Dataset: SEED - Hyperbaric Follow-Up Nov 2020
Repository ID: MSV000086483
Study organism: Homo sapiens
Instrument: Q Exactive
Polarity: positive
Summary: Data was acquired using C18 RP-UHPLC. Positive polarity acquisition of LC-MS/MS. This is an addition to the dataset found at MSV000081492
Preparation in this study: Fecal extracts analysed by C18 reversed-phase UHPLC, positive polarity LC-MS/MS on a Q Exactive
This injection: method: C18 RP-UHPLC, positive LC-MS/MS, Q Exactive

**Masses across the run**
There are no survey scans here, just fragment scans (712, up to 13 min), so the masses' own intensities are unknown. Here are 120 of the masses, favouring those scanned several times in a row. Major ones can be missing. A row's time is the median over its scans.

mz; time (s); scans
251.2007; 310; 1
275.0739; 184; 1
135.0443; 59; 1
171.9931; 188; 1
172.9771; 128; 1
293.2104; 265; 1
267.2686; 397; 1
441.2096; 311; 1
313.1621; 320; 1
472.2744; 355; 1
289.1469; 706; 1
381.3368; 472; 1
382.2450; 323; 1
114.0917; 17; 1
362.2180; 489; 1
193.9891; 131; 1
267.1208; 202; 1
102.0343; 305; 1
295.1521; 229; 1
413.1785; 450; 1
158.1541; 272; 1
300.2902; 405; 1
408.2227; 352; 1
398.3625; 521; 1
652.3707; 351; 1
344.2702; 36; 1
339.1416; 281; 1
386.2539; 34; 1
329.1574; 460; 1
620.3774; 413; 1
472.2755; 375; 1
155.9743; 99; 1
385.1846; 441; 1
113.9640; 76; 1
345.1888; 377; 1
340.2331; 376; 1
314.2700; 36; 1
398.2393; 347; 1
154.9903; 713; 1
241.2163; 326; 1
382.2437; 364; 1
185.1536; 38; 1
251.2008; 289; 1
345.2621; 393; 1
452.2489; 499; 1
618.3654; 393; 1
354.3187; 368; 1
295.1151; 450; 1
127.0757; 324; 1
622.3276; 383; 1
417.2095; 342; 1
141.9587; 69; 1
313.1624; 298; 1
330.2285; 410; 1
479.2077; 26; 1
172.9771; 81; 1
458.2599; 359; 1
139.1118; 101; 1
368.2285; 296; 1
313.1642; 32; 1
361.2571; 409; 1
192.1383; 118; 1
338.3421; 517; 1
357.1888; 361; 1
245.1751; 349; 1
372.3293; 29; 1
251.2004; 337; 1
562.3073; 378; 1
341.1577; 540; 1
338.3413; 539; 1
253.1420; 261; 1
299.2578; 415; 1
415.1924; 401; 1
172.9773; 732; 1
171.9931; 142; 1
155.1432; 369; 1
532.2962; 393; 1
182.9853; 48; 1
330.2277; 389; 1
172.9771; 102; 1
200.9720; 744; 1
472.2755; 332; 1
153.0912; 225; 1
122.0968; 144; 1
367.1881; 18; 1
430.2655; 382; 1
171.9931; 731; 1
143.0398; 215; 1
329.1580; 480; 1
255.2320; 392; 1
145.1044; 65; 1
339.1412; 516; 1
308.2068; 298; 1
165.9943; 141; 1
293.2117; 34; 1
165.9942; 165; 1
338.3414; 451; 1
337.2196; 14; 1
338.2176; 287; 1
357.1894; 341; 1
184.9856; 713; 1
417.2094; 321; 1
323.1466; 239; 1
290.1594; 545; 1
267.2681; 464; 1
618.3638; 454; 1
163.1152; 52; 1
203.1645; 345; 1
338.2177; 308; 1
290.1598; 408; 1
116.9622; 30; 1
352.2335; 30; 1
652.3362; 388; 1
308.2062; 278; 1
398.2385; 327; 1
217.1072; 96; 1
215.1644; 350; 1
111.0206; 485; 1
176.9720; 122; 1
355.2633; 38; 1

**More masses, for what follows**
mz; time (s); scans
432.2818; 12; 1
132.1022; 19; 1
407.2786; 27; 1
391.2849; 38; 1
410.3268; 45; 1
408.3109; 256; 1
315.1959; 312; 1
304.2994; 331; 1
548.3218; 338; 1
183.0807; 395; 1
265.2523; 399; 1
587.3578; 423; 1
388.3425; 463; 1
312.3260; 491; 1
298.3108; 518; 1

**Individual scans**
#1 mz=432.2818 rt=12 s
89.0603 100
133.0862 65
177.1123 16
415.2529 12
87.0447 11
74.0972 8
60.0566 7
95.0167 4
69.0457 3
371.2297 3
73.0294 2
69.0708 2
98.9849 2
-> [M+NH4]+ of C18H38O10: Nonaethylene glycol, OCCOCCOCCOCCOCCOCCOCCOCCOCCO, or an isomer much like it. Confidence 0.92. Likely class: Organooxygen compounds.
Peak formulas, by exact mass: 177.1123: C8H17O4+; 133.0862: C6H13O3+; 89.0603: C4H9O2+; 87.0447: C4H7O2+
Structure candidates for C18H38O10 [M+NH4]+, most likely first: Nonaethylene glycol, OCCOCCOCCOCCOCCOCCOCCOCCOCCO (43%); something else (57%)

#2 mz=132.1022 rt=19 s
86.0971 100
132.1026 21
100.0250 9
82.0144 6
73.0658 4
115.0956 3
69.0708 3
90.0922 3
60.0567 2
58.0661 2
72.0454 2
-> Tentatively Isoleucine, CCC(C)C(N)C(=O)O or a related isomer (C6H13NO2, [M+H]+). Confidence 0.51. Likely class: Carboxylic acids and derivatives.
Peak formulas, by exact mass: 132.1026: C6H14NO2+ (precursor); 86.0971: C5H12N+ (CH2O2 lost); 73.0658: C4H9O+ (C2H5NO lost)

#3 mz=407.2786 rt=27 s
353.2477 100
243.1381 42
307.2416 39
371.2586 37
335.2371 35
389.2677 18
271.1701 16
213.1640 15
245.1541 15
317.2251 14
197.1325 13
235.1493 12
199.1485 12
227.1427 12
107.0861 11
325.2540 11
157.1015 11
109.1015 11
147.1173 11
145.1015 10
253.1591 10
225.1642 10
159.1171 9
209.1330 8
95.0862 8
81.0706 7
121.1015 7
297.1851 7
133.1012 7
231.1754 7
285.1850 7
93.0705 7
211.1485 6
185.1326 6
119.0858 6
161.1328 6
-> 3-alpha-7-beta-12-keto, C24H38O5, [M+H]+, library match (level 2). SMILES C(=O)(O)CCC(C)C1CCC2C3C(O)CC4CC(O)CCC4(C)C3CC(=O)C12C. Belongs to Lipids and lipid-like molecules / Steroids and steroid derivatives.
Peak formulas, by exact mass: 371.2586: C24H35O3+ (2 H2O lost); 353.2477: C24H33O2+ (3 H2O lost); 335.2371: C24H31O+; 325.2540: C23H33O+; 245.1541: C16H21O2+; 231.1754: C16H23O+; 213.1640: C16H21+; 211.1485: C16H19+; 209.1330: C16H17+; 199.1485: C15H19+; 197.1325: C15H17+; 185.1326: C14H17+; 161.1328: C12H17+; 159.1171: C12H15+; 157.1015: C12H13+; 147.1173: C11H15+; 145.1015: C11H13+; 133.1012: C10H13+; 121.1015: C9H13+; 119.0858: C9H11+; 109.1015: C8H13+; 107.0861: C8H11+; 95.0862: C7H11+; 93.0705: C7H9+; 81.0706: C6H9+

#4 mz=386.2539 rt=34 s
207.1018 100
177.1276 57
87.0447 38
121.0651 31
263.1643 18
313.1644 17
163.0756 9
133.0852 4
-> Tentatively Cc1cc(CCC(=O)OCCOCCOCCO)cc(C(C)(C)C)c1O or a related isomer (C20H32O6, [M+NH4]+). Confidence 0.53. Likely class: Benzene and substituted derivatives.
Peak formulas, by exact mass: 207.1018: C12H15O3+; 177.1276: C12H17O+; 163.0756: C10H11O2+; 121.0651: C8H9O+; 87.0447: C4H7O2+
Structure candidates for C20H32O6 [M+NH4]+, most likely first: Cc1cc(CCC(=O)OCCOCCOCCO)cc(C(C)(C)C)c1O (47%); something else (53%)

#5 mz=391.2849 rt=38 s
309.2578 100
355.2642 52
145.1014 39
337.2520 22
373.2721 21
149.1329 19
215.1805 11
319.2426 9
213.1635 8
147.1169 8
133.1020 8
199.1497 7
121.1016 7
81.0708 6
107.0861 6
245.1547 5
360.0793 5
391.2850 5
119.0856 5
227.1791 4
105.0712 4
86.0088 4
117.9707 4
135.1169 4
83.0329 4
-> [M+H]+ of C24H38O4. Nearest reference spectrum 12-Ketolithocholic acid, CC12C(=O)CC3C(CCC4CC(O)CCC43C)C1CCC2C(C)CCC(=O)O; the fit is partial, so an isomer is as likely. (Steroids and steroid derivatives).
Peak formulas, by exact mass: 391.2850: C24H39O4+ (precursor); 355.2642: C24H35O2+ (2 H2O lost); 319.2426: C24H31+; 309.2578: C23H33+; 245.1547: C16H21O2+; 215.1805: C16H23+; 199.1497: C15H19+; 149.1329: C11H17+; 147.1169: C11H15+; 145.1014: C11H13+; 135.1169: C10H15+; 133.1020: C10H13+; 121.1016: C9H13+; 119.0856: C9H11+; 107.0861: C8H11+; 105.0712: C8H9+; 81.0708: C6H9+

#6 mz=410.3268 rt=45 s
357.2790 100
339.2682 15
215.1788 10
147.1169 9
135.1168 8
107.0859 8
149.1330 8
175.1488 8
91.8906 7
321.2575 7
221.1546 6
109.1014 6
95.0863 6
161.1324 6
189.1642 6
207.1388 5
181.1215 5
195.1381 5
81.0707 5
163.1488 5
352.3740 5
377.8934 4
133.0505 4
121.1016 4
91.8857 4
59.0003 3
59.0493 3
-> Likely Hyodeoxycholic acid, CC(CCC(=O)O)C1CCC2C3CC(O)C4CC(O)CCC4(C)C3CCC12C or a close isomer (C24H40O4, [M+NH4]+). Confidence 0.79. Likely class: Steroids and steroid derivatives.
Peak formulas, by exact mass: 357.2790: C24H37O2+ (2 H2O + NH3 lost); 339.2682: C24H35O+; 221.1546: C14H21O2+; 207.1388: C13H19O2+; 195.1381: C12H19O2+; 189.1642: C14H21+; 175.1488: C13H19+; 163.1488: C12H19+; 161.1324: C12H17+; 149.1330: C11H17+; 147.1169: C11H15+; 135.1168: C10H15+; 133.0505: C5H9O4+; 121.1016: C9H13+; 109.1014: C8H13+; 107.0859: C8H11+; 95.0863: C7H11+; 81.0707: C6H9+
Structure candidates for C24H40O4 [M+NH4]+, most likely first: CC(CCC(=O)O)C1CCC2C3CCC4CC(O)CCC4(C)C3C(O)CC12C (9%); Hyodeoxycholic acid, CC(CCC(=O)O)C1CCC2C3CC(O)C4CC(O)CCC4(C)C3CCC12C (9%); ChenoDeoxyCholic acid, CC(CCC(=O)O)C1CCC2C3C(O)CC4CC(O)CCC4(C)C3CCC12C (6%); Deoxycholic acid, CC(CCC(=O)O)C1CCC2C3CCC4CC(O)CCC4(C)C3CC(O)C12C (4%); CC(CCC(=O)O)C1CCC2C3CCC4(O)CC(O)CCC4(C)C3CCC12C (4%); something else (68%)

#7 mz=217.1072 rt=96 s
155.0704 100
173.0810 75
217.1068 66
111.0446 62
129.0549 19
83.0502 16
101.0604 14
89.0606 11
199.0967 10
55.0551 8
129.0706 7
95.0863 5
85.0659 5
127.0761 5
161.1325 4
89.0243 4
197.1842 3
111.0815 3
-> Tentatively Lactone G (AA-DEG), O=C1CCCCC(=O)OCCOCCO1 or a related isomer (C10H16O5, [M+H]+). Confidence 0.62.
Peak formulas, by exact mass: 217.1068: C10H17O5+ (precursor); 199.0967: C10H15O4+ (H2O lost); 173.0810: C8H13O4+ (C2H4O lost); 155.0704: C8H11O3+ (C2H6O2 lost); 129.0549: C6H9O3+ (C4H8O2 lost); 127.0761: C7H11O2+ (C3H6O3 lost); 111.0446: C6H7O2+; 101.0604: C5H9O2+; 95.0863: C7H11+; 89.0606: C4H9O2+; 85.0659: C5H9O+; 83.0502: C5H7O+; 55.0551: C4H7+
Structure candidates for C10H16O5 [M+H]+, most likely first: Lactone G (AA-DEG), O=C1CCCCC(=O)OCCOCCO1 (46%); something else (54%)

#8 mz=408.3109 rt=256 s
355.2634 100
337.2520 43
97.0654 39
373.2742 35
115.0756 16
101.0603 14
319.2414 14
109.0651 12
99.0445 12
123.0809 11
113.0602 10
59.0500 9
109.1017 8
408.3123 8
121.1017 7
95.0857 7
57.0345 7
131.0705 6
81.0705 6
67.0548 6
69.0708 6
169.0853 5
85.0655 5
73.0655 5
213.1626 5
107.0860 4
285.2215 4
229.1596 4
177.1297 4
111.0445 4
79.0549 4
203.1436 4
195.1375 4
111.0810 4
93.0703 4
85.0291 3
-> Likely 7alpha-hydroxy-3-oxo-5beta-cholan-24-oate, CC(CCC(=O)O)C1CCC2C3C(O)CC4CC(=O)CCC4(C)C3CCC12C or a close isomer (C24H38O4, [M+NH4]+). Confidence 0.83. Likely class: Steroids and steroid derivatives.
Peak formulas, by exact mass: 408.3123: C24H42NO4+ (precursor); 373.2742: C24H37O3+ (H2O + NH3 lost); 355.2634: C24H35O2+ (2 H2O + NH3 lost); 131.0705: C6H11O3+; 123.0809: C8H11O+; 121.1017: C9H13+; 115.0756: C6H11O2+; 113.0602: C6H9O2+; 109.1017: C8H13+; 109.0651: C7H9O+; 107.0860: C8H11+; 101.0603: C5H9O2+; 99.0445: C5H7O2+; 97.0654: C6H9O+; 95.0857: C7H11+; 85.0655: C5H9O+; 81.0705: C6H9+; 73.0655: C4H9O+; 69.0708: C5H9+; 67.0548: C5H7+; 59.0500: C3H7O+; 57.0345: C3H5O+
Structure candidates for C24H38O4 [M+NH4]+, most likely first: 7alpha-hydroxy-3-oxo-5beta-cholan-24-oate, CC(CCC(=O)O)C1CCC2C3C(O)CC4CC(=O)CCC4(C)C3CCC12C (43%); 12alpha-hydroxy-3-oxo-5beta-cholan-24-oate, CC(CCC(=O)O)C1CCC2C3CCC4CC(=O)CCC4(C)C3CC(O)C12C (32%); 6beta-Hydroxy-3-oxo-5beta-cholan-24-oic Acid, CC(CCC(=O)O)C1CCC2C3CC(O)C4CC(=O)CCC4(C)C3CCC12C (10%); something else (15%)

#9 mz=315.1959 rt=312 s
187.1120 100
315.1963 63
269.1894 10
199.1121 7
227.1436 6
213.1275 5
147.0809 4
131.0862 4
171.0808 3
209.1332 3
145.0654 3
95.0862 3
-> Putatively 1,4a-dimethyl-9-oxo-7-propan-2-yl-3,4,10,10a-tetrahydro-2H-phenanthrene-1-carboxylic acid (C20H26O3, [M+H]+): CC(C)c1ccc2c(c1)C(=O)CC1C(C)(C(=O)O)CCCC21C. (Lipids and lipid-like molecules / Prenol lipids).
Peak formulas, by exact mass: 315.1963: C20H27O3+ (precursor); 227.1436: C16H19O+ (C4H8O2 lost); 213.1275: C15H17O+; 209.1332: C16H17+; 199.1121: C14H15O+; 187.1120: C13H15O+; 171.0808: C12H11O+; 147.0809: C10H11O+; 145.0654: C10H9O+; 131.0862: C10H11+

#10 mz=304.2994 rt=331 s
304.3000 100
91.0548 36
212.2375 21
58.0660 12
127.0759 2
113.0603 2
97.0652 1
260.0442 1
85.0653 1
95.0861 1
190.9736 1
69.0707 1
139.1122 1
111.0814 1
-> [M]+ of C21H38N: Benzododecinium, CCCCCCCCCCCC[N+](C)(C)Cc1ccccc1, or an isomer much like it. Confidence 0.95. Likely class: Benzene and substituted derivatives.
Peak formulas, by exact mass: 304.3000: C21H38N+ (precursor); 212.2375: C14H30N+ (C7H8 lost); 91.0548: C7H7+; 58.0660: C3H8N+
Structure candidates for C21H38N [M]+, most likely first: Benzododecinium, CCCCCCCCCCCC[N+](C)(C)Cc1ccccc1 (48%); something else (52%)

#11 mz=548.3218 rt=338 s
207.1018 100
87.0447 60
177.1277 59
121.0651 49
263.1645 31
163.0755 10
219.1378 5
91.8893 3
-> [M+NH4]+ of C30H42O8, probably Cc1cc(CCC(=O)OCCOCCOCCOC(=O)CCc2cc(C)c(O)c(C(C)(C)C)c2)ccc1O. Confidence 0.72. Likely class: Benzene and substituted derivatives.
Peak formulas, by exact mass: 263.1645: C16H23O3+ from *CCOC(=O)CCc1cc(C)c(O)c(C(C)(C)C)c1; 207.1018: C12H15O3+ from *CCOC(=O)CCc1ccc(O)c(C)c1; 177.1277: C12H17O+ from *Cc1cc(C)c(O)c(C(C)(C)C)c1; 163.0755: C10H11O2+ from *C(=O)CCc1ccc(O)c(C)c1; 121.0651: C8H9O+ from *Cc1ccc(O)c(C)c1; 87.0447: C4H7O2+
Structure candidates for C30H42O8 [M+NH4]+, most likely first: Cc1cc(CCC(=O)OCCOCCOCCOC(=O)CCc2cc(C)c(O)c(C(C)(C)C)c2)ccc1O (72%); something else (28%)

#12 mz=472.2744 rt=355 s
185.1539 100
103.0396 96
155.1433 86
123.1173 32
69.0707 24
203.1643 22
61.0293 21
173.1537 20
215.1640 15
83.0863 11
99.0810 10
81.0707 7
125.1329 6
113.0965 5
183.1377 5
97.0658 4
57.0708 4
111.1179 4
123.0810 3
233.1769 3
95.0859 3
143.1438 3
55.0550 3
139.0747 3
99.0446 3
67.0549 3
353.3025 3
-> Ion C20H42NO11+, likely [M+NH4]+ of C20H38O11; structure open. Confidence 0.85.
Peak formulas, by exact mass: 215.1640: C12H23O3+; 203.1643: C11H23O3+; 185.1539: C11H21O2+; 173.1537: C10H21O2+; 155.1433: C10H19O+; 125.1329: C9H17+; 123.1173: C9H15+; 113.0965: C7H13O+; 103.0396: C4H7O3+; 99.0810: C6H11O+; 97.0658: C6H9O+; 83.0863: C6H11+; 81.0707: C6H9+; 69.0707: C5H9+; 61.0293: C2H5O2+; 57.0708: C4H9+

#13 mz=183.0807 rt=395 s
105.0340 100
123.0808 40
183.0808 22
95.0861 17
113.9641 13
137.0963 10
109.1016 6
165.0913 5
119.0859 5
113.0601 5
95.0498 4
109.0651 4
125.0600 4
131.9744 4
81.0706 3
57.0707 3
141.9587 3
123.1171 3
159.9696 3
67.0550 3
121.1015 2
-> C13H10O, seen as [M+H]+; assigned to Benzophenone, O=C(c1ccccc1)c1ccccc1. Confidence 0.94. Likely class: Benzene and substituted derivatives.
Peak formulas, by exact mass: 183.0808: C13H11O+ (precursor); 105.0340: C7H5O+ benzoyl; 95.0498: C6H7O+ (C7H4 lost)
Structure candidates for C13H10O [M+H]+, most likely first: Benzophenone, O=C(c1ccccc1)c1ccccc1 (94%); something else (6%)

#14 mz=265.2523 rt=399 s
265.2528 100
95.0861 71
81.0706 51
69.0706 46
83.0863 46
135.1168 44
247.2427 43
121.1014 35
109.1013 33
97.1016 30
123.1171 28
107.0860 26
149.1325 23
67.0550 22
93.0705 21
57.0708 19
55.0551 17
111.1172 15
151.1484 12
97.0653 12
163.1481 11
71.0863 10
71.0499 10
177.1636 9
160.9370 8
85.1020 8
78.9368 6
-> [M+H-H2O]+ of FA 18:1, C18H34O2; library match, given at the level the spectrum supports. Belongs to fatty acid.
Peak formulas, by exact mass: 265.2528: C18H33O+ (precursor); 247.2427: C18H31+ (H2O lost); 177.1636: C13H21+ (C5H12O lost); 163.1481: C12H19+; 151.1484: C11H19+; 149.1325: C11H17+; 135.1168: C10H15+; 123.1171: C9H15+; 121.1014: C9H13+; 111.1172: C8H15+; 109.1013: C8H13+; 107.0860: C8H11+; 97.1016: C7H13+; 97.0653: C6H9O+; 95.0861: C7H11+; 93.0705: C7H9+; 85.1020: C6H13+; 83.0863: C6H11+; 81.0706: C6H9+; 71.0863: C5H11+; 71.0499: C4H7O+; 69.0706: C5H9+; 67.0550: C5H7+; 57.0708: C4H9+; 55.0551: C4H7+

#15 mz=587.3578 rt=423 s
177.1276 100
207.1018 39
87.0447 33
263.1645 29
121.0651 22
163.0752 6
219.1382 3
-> C34H50O8, [M+H]+, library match (level 2). SMILES Cc1cc(CCC(=O)OCCOCCOCCOC(=O)CCc2cc(C)c(O)c(C(C)(C)C)c2)cc(C(C)(C)C)c1O.
Peak formulas, by exact mass: 263.1645: C16H23O3+ from *CCOC(=O)CCc1cc(C)c(O)c(C(C)(C)C)c1; 219.1382: C14H19O2+ from *C(=O)CCc1cc(C)c(O)c(C(C)(C)C)c1; 207.1018: C12H15O3+; 177.1276: C12H17O+ from *Cc1cc(C)c(O)c(C(C)(C)C)c1; 163.0752: C10H11O2+; 121.0651: C8H9O+; 87.0447: C4H7O2+

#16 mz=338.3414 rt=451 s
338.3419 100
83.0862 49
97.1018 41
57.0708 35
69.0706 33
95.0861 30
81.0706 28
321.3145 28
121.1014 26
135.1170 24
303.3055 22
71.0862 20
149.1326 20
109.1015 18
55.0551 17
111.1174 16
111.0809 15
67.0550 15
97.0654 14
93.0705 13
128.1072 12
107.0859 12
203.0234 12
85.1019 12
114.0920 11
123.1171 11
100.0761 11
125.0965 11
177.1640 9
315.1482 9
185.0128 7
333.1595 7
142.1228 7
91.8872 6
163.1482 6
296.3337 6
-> C22H43NO, seen as [M+H]+: FA 22:1 amide. Class: fatty acid amide.
Peak formulas, by exact mass: 338.3419: C22H44NO+ (precursor); 303.3055: C22H39+ (H2O + NH3 lost); 177.1640: C13H21+; 163.1482: C12H19+; 149.1326: C11H17+; 142.1228: C8H16NO+; 135.1170: C10H15+; 128.1072: C7H14NO+; 125.0965: C8H13O+; 123.1171: C9H15+; 121.1014: C9H13+; 114.0920: C6H12NO+; 111.1174: C8H15+; 111.0809: C7H11O+; 109.1015: C8H13+; 107.0859: C8H11+; 100.0761: C5H10NO+; 97.1018: C7H13+; 97.0654: C6H9O+; 95.0861: C7H11+; 93.0705: C7H9+; 85.1019: C6H13+; 83.0862: C6H11+; 81.0706: C6H9+; 71.0862: C5H11+; 69.0706: C5H9+; 67.0550: C5H7+; 57.0708: C4H9+; 55.0551: C4H7+

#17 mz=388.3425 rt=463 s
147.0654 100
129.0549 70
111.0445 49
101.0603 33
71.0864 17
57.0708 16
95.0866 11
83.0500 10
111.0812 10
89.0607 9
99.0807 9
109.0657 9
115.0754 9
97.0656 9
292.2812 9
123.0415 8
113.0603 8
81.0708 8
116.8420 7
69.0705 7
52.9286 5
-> [M+NH4]+ of C22H42O4, probably Di(2-ethylhexyl) adipate, CCCCC(CC)COC(=O)CCCCC(=O)OCC(CC)CCCC. Confidence 0.90. Likely class: Fatty Acyls.
Peak formulas, by exact mass: 147.0654: C6H11O4+; 129.0549: C6H9O3+; 115.0754: C6H11O2+; 113.0603: C6H9O2+; 111.0812: C7H11O+; 111.0445: C6H7O2+; 109.0657: C7H9O+; 101.0603: C5H9O2+; 99.0807: C6H11O+; 97.0656: C6H9O+; 95.0866: C7H11+; 83.0500: C5H7O+; 81.0708: C6H9+; 71.0864: C5H11+; 69.0705: C5H9+; 57.0708: C4H9+ from *CCCC
Structure candidates for C22H42O4 [M+NH4]+, most likely first: Di(2-ethylhexyl) adipate, CCCCC(CC)COC(=O)CCCCC(=O)OCC(CC)CCCC (90%); something else (10%)

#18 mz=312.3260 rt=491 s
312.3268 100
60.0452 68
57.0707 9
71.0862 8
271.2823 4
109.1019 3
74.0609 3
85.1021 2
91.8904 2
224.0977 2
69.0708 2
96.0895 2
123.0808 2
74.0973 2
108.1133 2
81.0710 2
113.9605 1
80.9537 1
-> Tentatively N-octadecylacetamide, CCCCCCCCCCCCCCCCCCNC(C)=O or a related isomer (C20H41NO, [M+H]+). Confidence 0.66.
Peak formulas, by exact mass: 312.3268: C20H42NO+ (precursor); 109.1019: C8H13+; 74.0609: C3H8NO+; 71.0862: C5H11+; 60.0452: C2H6NO+; 57.0707: C4H9+

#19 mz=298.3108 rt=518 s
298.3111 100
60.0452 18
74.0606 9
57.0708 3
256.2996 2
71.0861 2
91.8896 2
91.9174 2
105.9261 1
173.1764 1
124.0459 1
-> Tentatively N-heptadecylacetamide, CCCCCCCCCCCCCCCCCNC(C)=O or a related isomer (C19H39NO, [M+H]+). Confidence 0.50. Likely class: Carboxylic acids and derivatives.
Peak formulas, by exact mass: 298.3111: C19H40NO+ (precursor); 74.0606: C3H8NO+; 71.0861: C5H11+; 60.0452: C2H6NO+; 57.0708: C4H9+
Structure candidates for C19H39NO [M+H]+, most likely first: N-heptadecylacetamide, CCCCCCCCCCCCCCCCCNC(C)=O (23%); something else (77%)

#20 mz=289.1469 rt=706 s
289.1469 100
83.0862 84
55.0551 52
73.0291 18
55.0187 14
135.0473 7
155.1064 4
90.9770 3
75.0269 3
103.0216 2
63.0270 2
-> Ion C14H25O4S+, likely [M]+ of C14H25O4S; structure open. Confidence 0.96.
Peak formulas, by exact mass: 289.1469: C14H25O4S+ (precursor); 155.1064: C9H15O2+; 135.0473: C5H11O2S+; 83.0862: C6H11+; 73.0291: C3H5O2+; 55.0551: C4H7+; 55.0187: C3H3O+
Structure candidates for C14H25O4S [M]+, most likely first: C=CC(=O)OCCCCCCOC(=O)CC[S+](C)C (in silico) (21%); something else (79%)

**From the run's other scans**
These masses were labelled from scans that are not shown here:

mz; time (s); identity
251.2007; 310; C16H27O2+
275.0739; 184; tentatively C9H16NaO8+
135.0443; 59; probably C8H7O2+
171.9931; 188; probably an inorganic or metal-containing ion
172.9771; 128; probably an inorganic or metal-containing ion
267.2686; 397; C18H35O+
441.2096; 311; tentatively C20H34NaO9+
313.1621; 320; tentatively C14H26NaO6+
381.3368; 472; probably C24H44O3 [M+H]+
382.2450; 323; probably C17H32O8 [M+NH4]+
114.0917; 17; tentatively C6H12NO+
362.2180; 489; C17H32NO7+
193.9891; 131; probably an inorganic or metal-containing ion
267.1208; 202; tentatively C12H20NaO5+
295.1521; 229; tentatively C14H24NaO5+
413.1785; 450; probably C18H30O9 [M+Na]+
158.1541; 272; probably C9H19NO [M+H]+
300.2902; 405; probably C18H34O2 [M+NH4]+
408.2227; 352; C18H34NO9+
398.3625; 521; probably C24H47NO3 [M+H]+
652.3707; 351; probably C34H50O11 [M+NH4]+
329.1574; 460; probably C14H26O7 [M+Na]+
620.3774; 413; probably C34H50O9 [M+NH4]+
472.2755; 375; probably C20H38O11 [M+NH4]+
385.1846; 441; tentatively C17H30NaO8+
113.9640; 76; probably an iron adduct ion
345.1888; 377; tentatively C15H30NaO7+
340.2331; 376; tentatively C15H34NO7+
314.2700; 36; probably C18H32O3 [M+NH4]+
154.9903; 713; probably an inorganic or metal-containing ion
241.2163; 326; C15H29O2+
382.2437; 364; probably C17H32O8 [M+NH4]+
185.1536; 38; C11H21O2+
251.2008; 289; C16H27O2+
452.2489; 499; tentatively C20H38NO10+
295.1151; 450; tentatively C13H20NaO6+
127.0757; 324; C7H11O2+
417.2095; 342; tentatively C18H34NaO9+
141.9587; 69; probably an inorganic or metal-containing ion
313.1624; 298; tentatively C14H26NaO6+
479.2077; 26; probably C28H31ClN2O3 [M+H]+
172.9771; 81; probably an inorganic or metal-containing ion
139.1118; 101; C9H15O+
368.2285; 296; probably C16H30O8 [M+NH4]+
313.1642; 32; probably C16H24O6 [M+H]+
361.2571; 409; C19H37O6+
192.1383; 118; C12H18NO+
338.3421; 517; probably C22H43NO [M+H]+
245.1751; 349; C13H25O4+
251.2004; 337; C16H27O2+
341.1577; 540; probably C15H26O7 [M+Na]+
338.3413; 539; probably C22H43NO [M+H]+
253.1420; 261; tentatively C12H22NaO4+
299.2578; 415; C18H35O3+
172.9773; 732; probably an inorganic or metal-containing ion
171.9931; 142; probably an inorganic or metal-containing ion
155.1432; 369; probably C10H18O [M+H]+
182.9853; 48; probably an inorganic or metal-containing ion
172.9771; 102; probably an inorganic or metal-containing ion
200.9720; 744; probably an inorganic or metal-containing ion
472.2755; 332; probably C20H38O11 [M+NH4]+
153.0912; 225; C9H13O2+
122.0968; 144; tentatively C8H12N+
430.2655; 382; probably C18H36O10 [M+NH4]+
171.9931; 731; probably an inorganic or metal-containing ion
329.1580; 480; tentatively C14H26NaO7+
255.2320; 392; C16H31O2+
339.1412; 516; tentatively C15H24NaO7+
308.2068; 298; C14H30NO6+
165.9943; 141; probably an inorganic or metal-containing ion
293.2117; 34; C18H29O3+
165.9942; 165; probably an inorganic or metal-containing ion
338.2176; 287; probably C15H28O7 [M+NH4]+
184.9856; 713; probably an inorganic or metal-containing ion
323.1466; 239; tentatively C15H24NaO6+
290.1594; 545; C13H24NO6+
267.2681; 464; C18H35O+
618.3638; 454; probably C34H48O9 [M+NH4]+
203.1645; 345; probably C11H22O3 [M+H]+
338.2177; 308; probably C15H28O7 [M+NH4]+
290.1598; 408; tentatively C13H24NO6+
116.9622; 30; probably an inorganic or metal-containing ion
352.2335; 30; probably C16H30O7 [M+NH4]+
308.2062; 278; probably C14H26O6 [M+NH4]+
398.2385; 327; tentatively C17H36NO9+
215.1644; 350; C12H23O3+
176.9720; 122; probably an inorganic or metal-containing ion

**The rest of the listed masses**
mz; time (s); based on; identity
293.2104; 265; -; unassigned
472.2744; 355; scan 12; probably C20H38O11 [M+NH4]+
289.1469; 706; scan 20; probably C14H25O4S [M]+
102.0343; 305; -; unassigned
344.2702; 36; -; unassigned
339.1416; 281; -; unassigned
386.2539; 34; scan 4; tentatively Cc1cc(CCC(=O)OCCOCCOCCO)cc(C(C)(C)C)c1O or an isomer, C20H32O6 [M+NH4]+, usually a lab contaminant
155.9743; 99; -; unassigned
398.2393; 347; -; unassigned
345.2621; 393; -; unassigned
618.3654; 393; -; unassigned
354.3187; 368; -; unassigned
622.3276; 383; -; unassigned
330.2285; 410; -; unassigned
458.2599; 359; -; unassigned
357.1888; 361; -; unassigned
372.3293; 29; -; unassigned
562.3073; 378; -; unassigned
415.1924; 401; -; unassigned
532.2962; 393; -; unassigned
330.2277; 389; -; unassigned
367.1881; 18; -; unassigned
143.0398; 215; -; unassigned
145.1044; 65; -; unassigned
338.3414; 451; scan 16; putatively FA 22:1 amide, C22H43NO [M+H]+, usually a lab contaminant
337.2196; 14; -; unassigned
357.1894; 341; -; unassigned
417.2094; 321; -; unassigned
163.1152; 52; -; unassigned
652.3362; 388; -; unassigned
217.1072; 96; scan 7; tentatively Lactone G (AA-DEG) or an isomer, C10H16O5 [M+H]+, usually a lab contaminant
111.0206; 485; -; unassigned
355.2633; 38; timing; probably [M+H-2H2O]+ of the molecule that gives 391.2849 (tentatively 12-Ketolithocholic acid or an isomer)
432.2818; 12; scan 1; Nonaethylene glycol or an isomer, C18H38O10 [M+NH4]+, usually a lab contaminant
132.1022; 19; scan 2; tentatively Isoleucine or an isomer, C6H13NO2 [M+H]+
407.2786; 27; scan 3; putatively 3-alpha-7-beta-12-keto, C24H38O5 [M+H]+
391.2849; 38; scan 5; tentatively 12-Ketolithocholic acid or an isomer, C24H38O4 [M+H]+
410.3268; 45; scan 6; likely Hyodeoxycholic acid or an isomer, C24H40O4 [M+NH4]+
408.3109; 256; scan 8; likely 7alpha-hydroxy-3-oxo-5beta-cholan-24-oate or an isomer, C24H38O4 [M+NH4]+
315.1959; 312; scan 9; putatively 1,4a-dimethyl-9-oxo-7-propan-2-yl-3,4,10,10a-tetrahydro-2H-phenanthrene-1-carboxylic acid, C20H26O3 [M+H]+
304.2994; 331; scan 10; Benzododecinium or an isomer, C21H38N [M]+, usually a lab contaminant
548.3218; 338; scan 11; likely Cc1cc(CCC(=O)OCCOCCOCCOC(=O)CCc2cc(C)c(O)c(C(C)(C)C)c2)ccc1O, C30H42O8 [M+NH4]+, usually a lab contaminant
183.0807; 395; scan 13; Benzophenone, C13H10O [M+H]+, usually a lab contaminant
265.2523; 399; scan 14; putatively FA 18:1, C18H34O2 [M+H-H2O]+
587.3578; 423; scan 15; putatively Cc1cc(CCC(=O)OCCOCCOCCOC(=O)CCc2cc(C)c(O)c(C(C)(C)C)c2)cc(C(C)(C)C)c1O, C34H50O8 [M+H]+, usually a lab contaminant
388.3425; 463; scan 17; likely Di(2-ethylhexyl) adipate, C22H42O4 [M+NH4]+, usually a lab contaminant
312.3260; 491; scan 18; tentatively N-octadecylacetamide or an isomer, C20H41NO [M+H]+
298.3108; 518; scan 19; tentatively N-heptadecylacetamide or an isomer, C19H39NO [M+H]+

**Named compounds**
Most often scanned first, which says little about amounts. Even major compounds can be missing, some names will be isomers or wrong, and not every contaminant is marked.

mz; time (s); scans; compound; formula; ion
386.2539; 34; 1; tentatively Cc1cc(CCC(=O)OCCOCCOCCO)cc(C(C)(C)C)c1O or an isomer, usually a lab contaminant; C20H32O6; [M+NH4]+
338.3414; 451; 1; putatively FA 22:1 amide, usually a lab contaminant; C22H43NO; [M+H]+
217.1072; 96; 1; tentatively Lactone G (AA-DEG) or an isomer, usually a lab contaminant; C10H16O5; [M+H]+
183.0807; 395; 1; Benzophenone, usually a lab contaminant; C13H10O; [M+H]+
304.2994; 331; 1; Benzododecinium or an isomer, usually a lab contaminant; C21H38N; [M]+
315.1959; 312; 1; putatively 1,4a-dimethyl-9-oxo-7-propan-2-yl-3,4,10,10a-tetrahydro-2H-phenanthrene-1-carboxylic acid; C20H26O3; [M+H]+
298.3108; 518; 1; tentatively N-heptadecylacetamide or an isomer; C19H39NO; [M+H]+
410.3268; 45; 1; likely Hyodeoxycholic acid or an isomer; C24H40O4; [M+NH4]+
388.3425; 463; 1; likely Di(2-ethylhexyl) adipate, usually a lab contaminant; C22H42O4; [M+NH4]+
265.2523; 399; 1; putatively FA 18:1; C18H34O2; [M+H-H2O]+
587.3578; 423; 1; putatively Cc1cc(CCC(=O)OCCOCCOCCOC(=O)CCc2cc(C)c(O)c(C(C)(C)C)c2)cc(C(C)(C)C)c1O, usually a lab contaminant; C34H50O8; [M+H]+
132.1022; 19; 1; tentatively Isoleucine or an isomer; C6H13NO2; [M+H]+
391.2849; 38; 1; tentatively 12-Ketolithocholic acid or an isomer; C24H38O4; [M+H]+
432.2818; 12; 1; Nonaethylene glycol or an isomer, usually a lab contaminant; C18H38O10; [M+NH4]+
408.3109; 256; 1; likely 7alpha-hydroxy-3-oxo-5beta-cholan-24-oate or an isomer; C24H38O4; [M+NH4]+
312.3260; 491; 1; tentatively N-octadecylacetamide or an isomer; C20H41NO; [M+H]+
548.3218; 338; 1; likely Cc1cc(CCC(=O)OCCOCCOCCOC(=O)CCc2cc(C)c(O)c(C(C)(C)C)c2)ccc1O, usually a lab contaminant; C30H42O8; [M+NH4]+
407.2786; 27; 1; putatively 3-alpha-7-beta-12-keto; C24H38O5; [M+H]+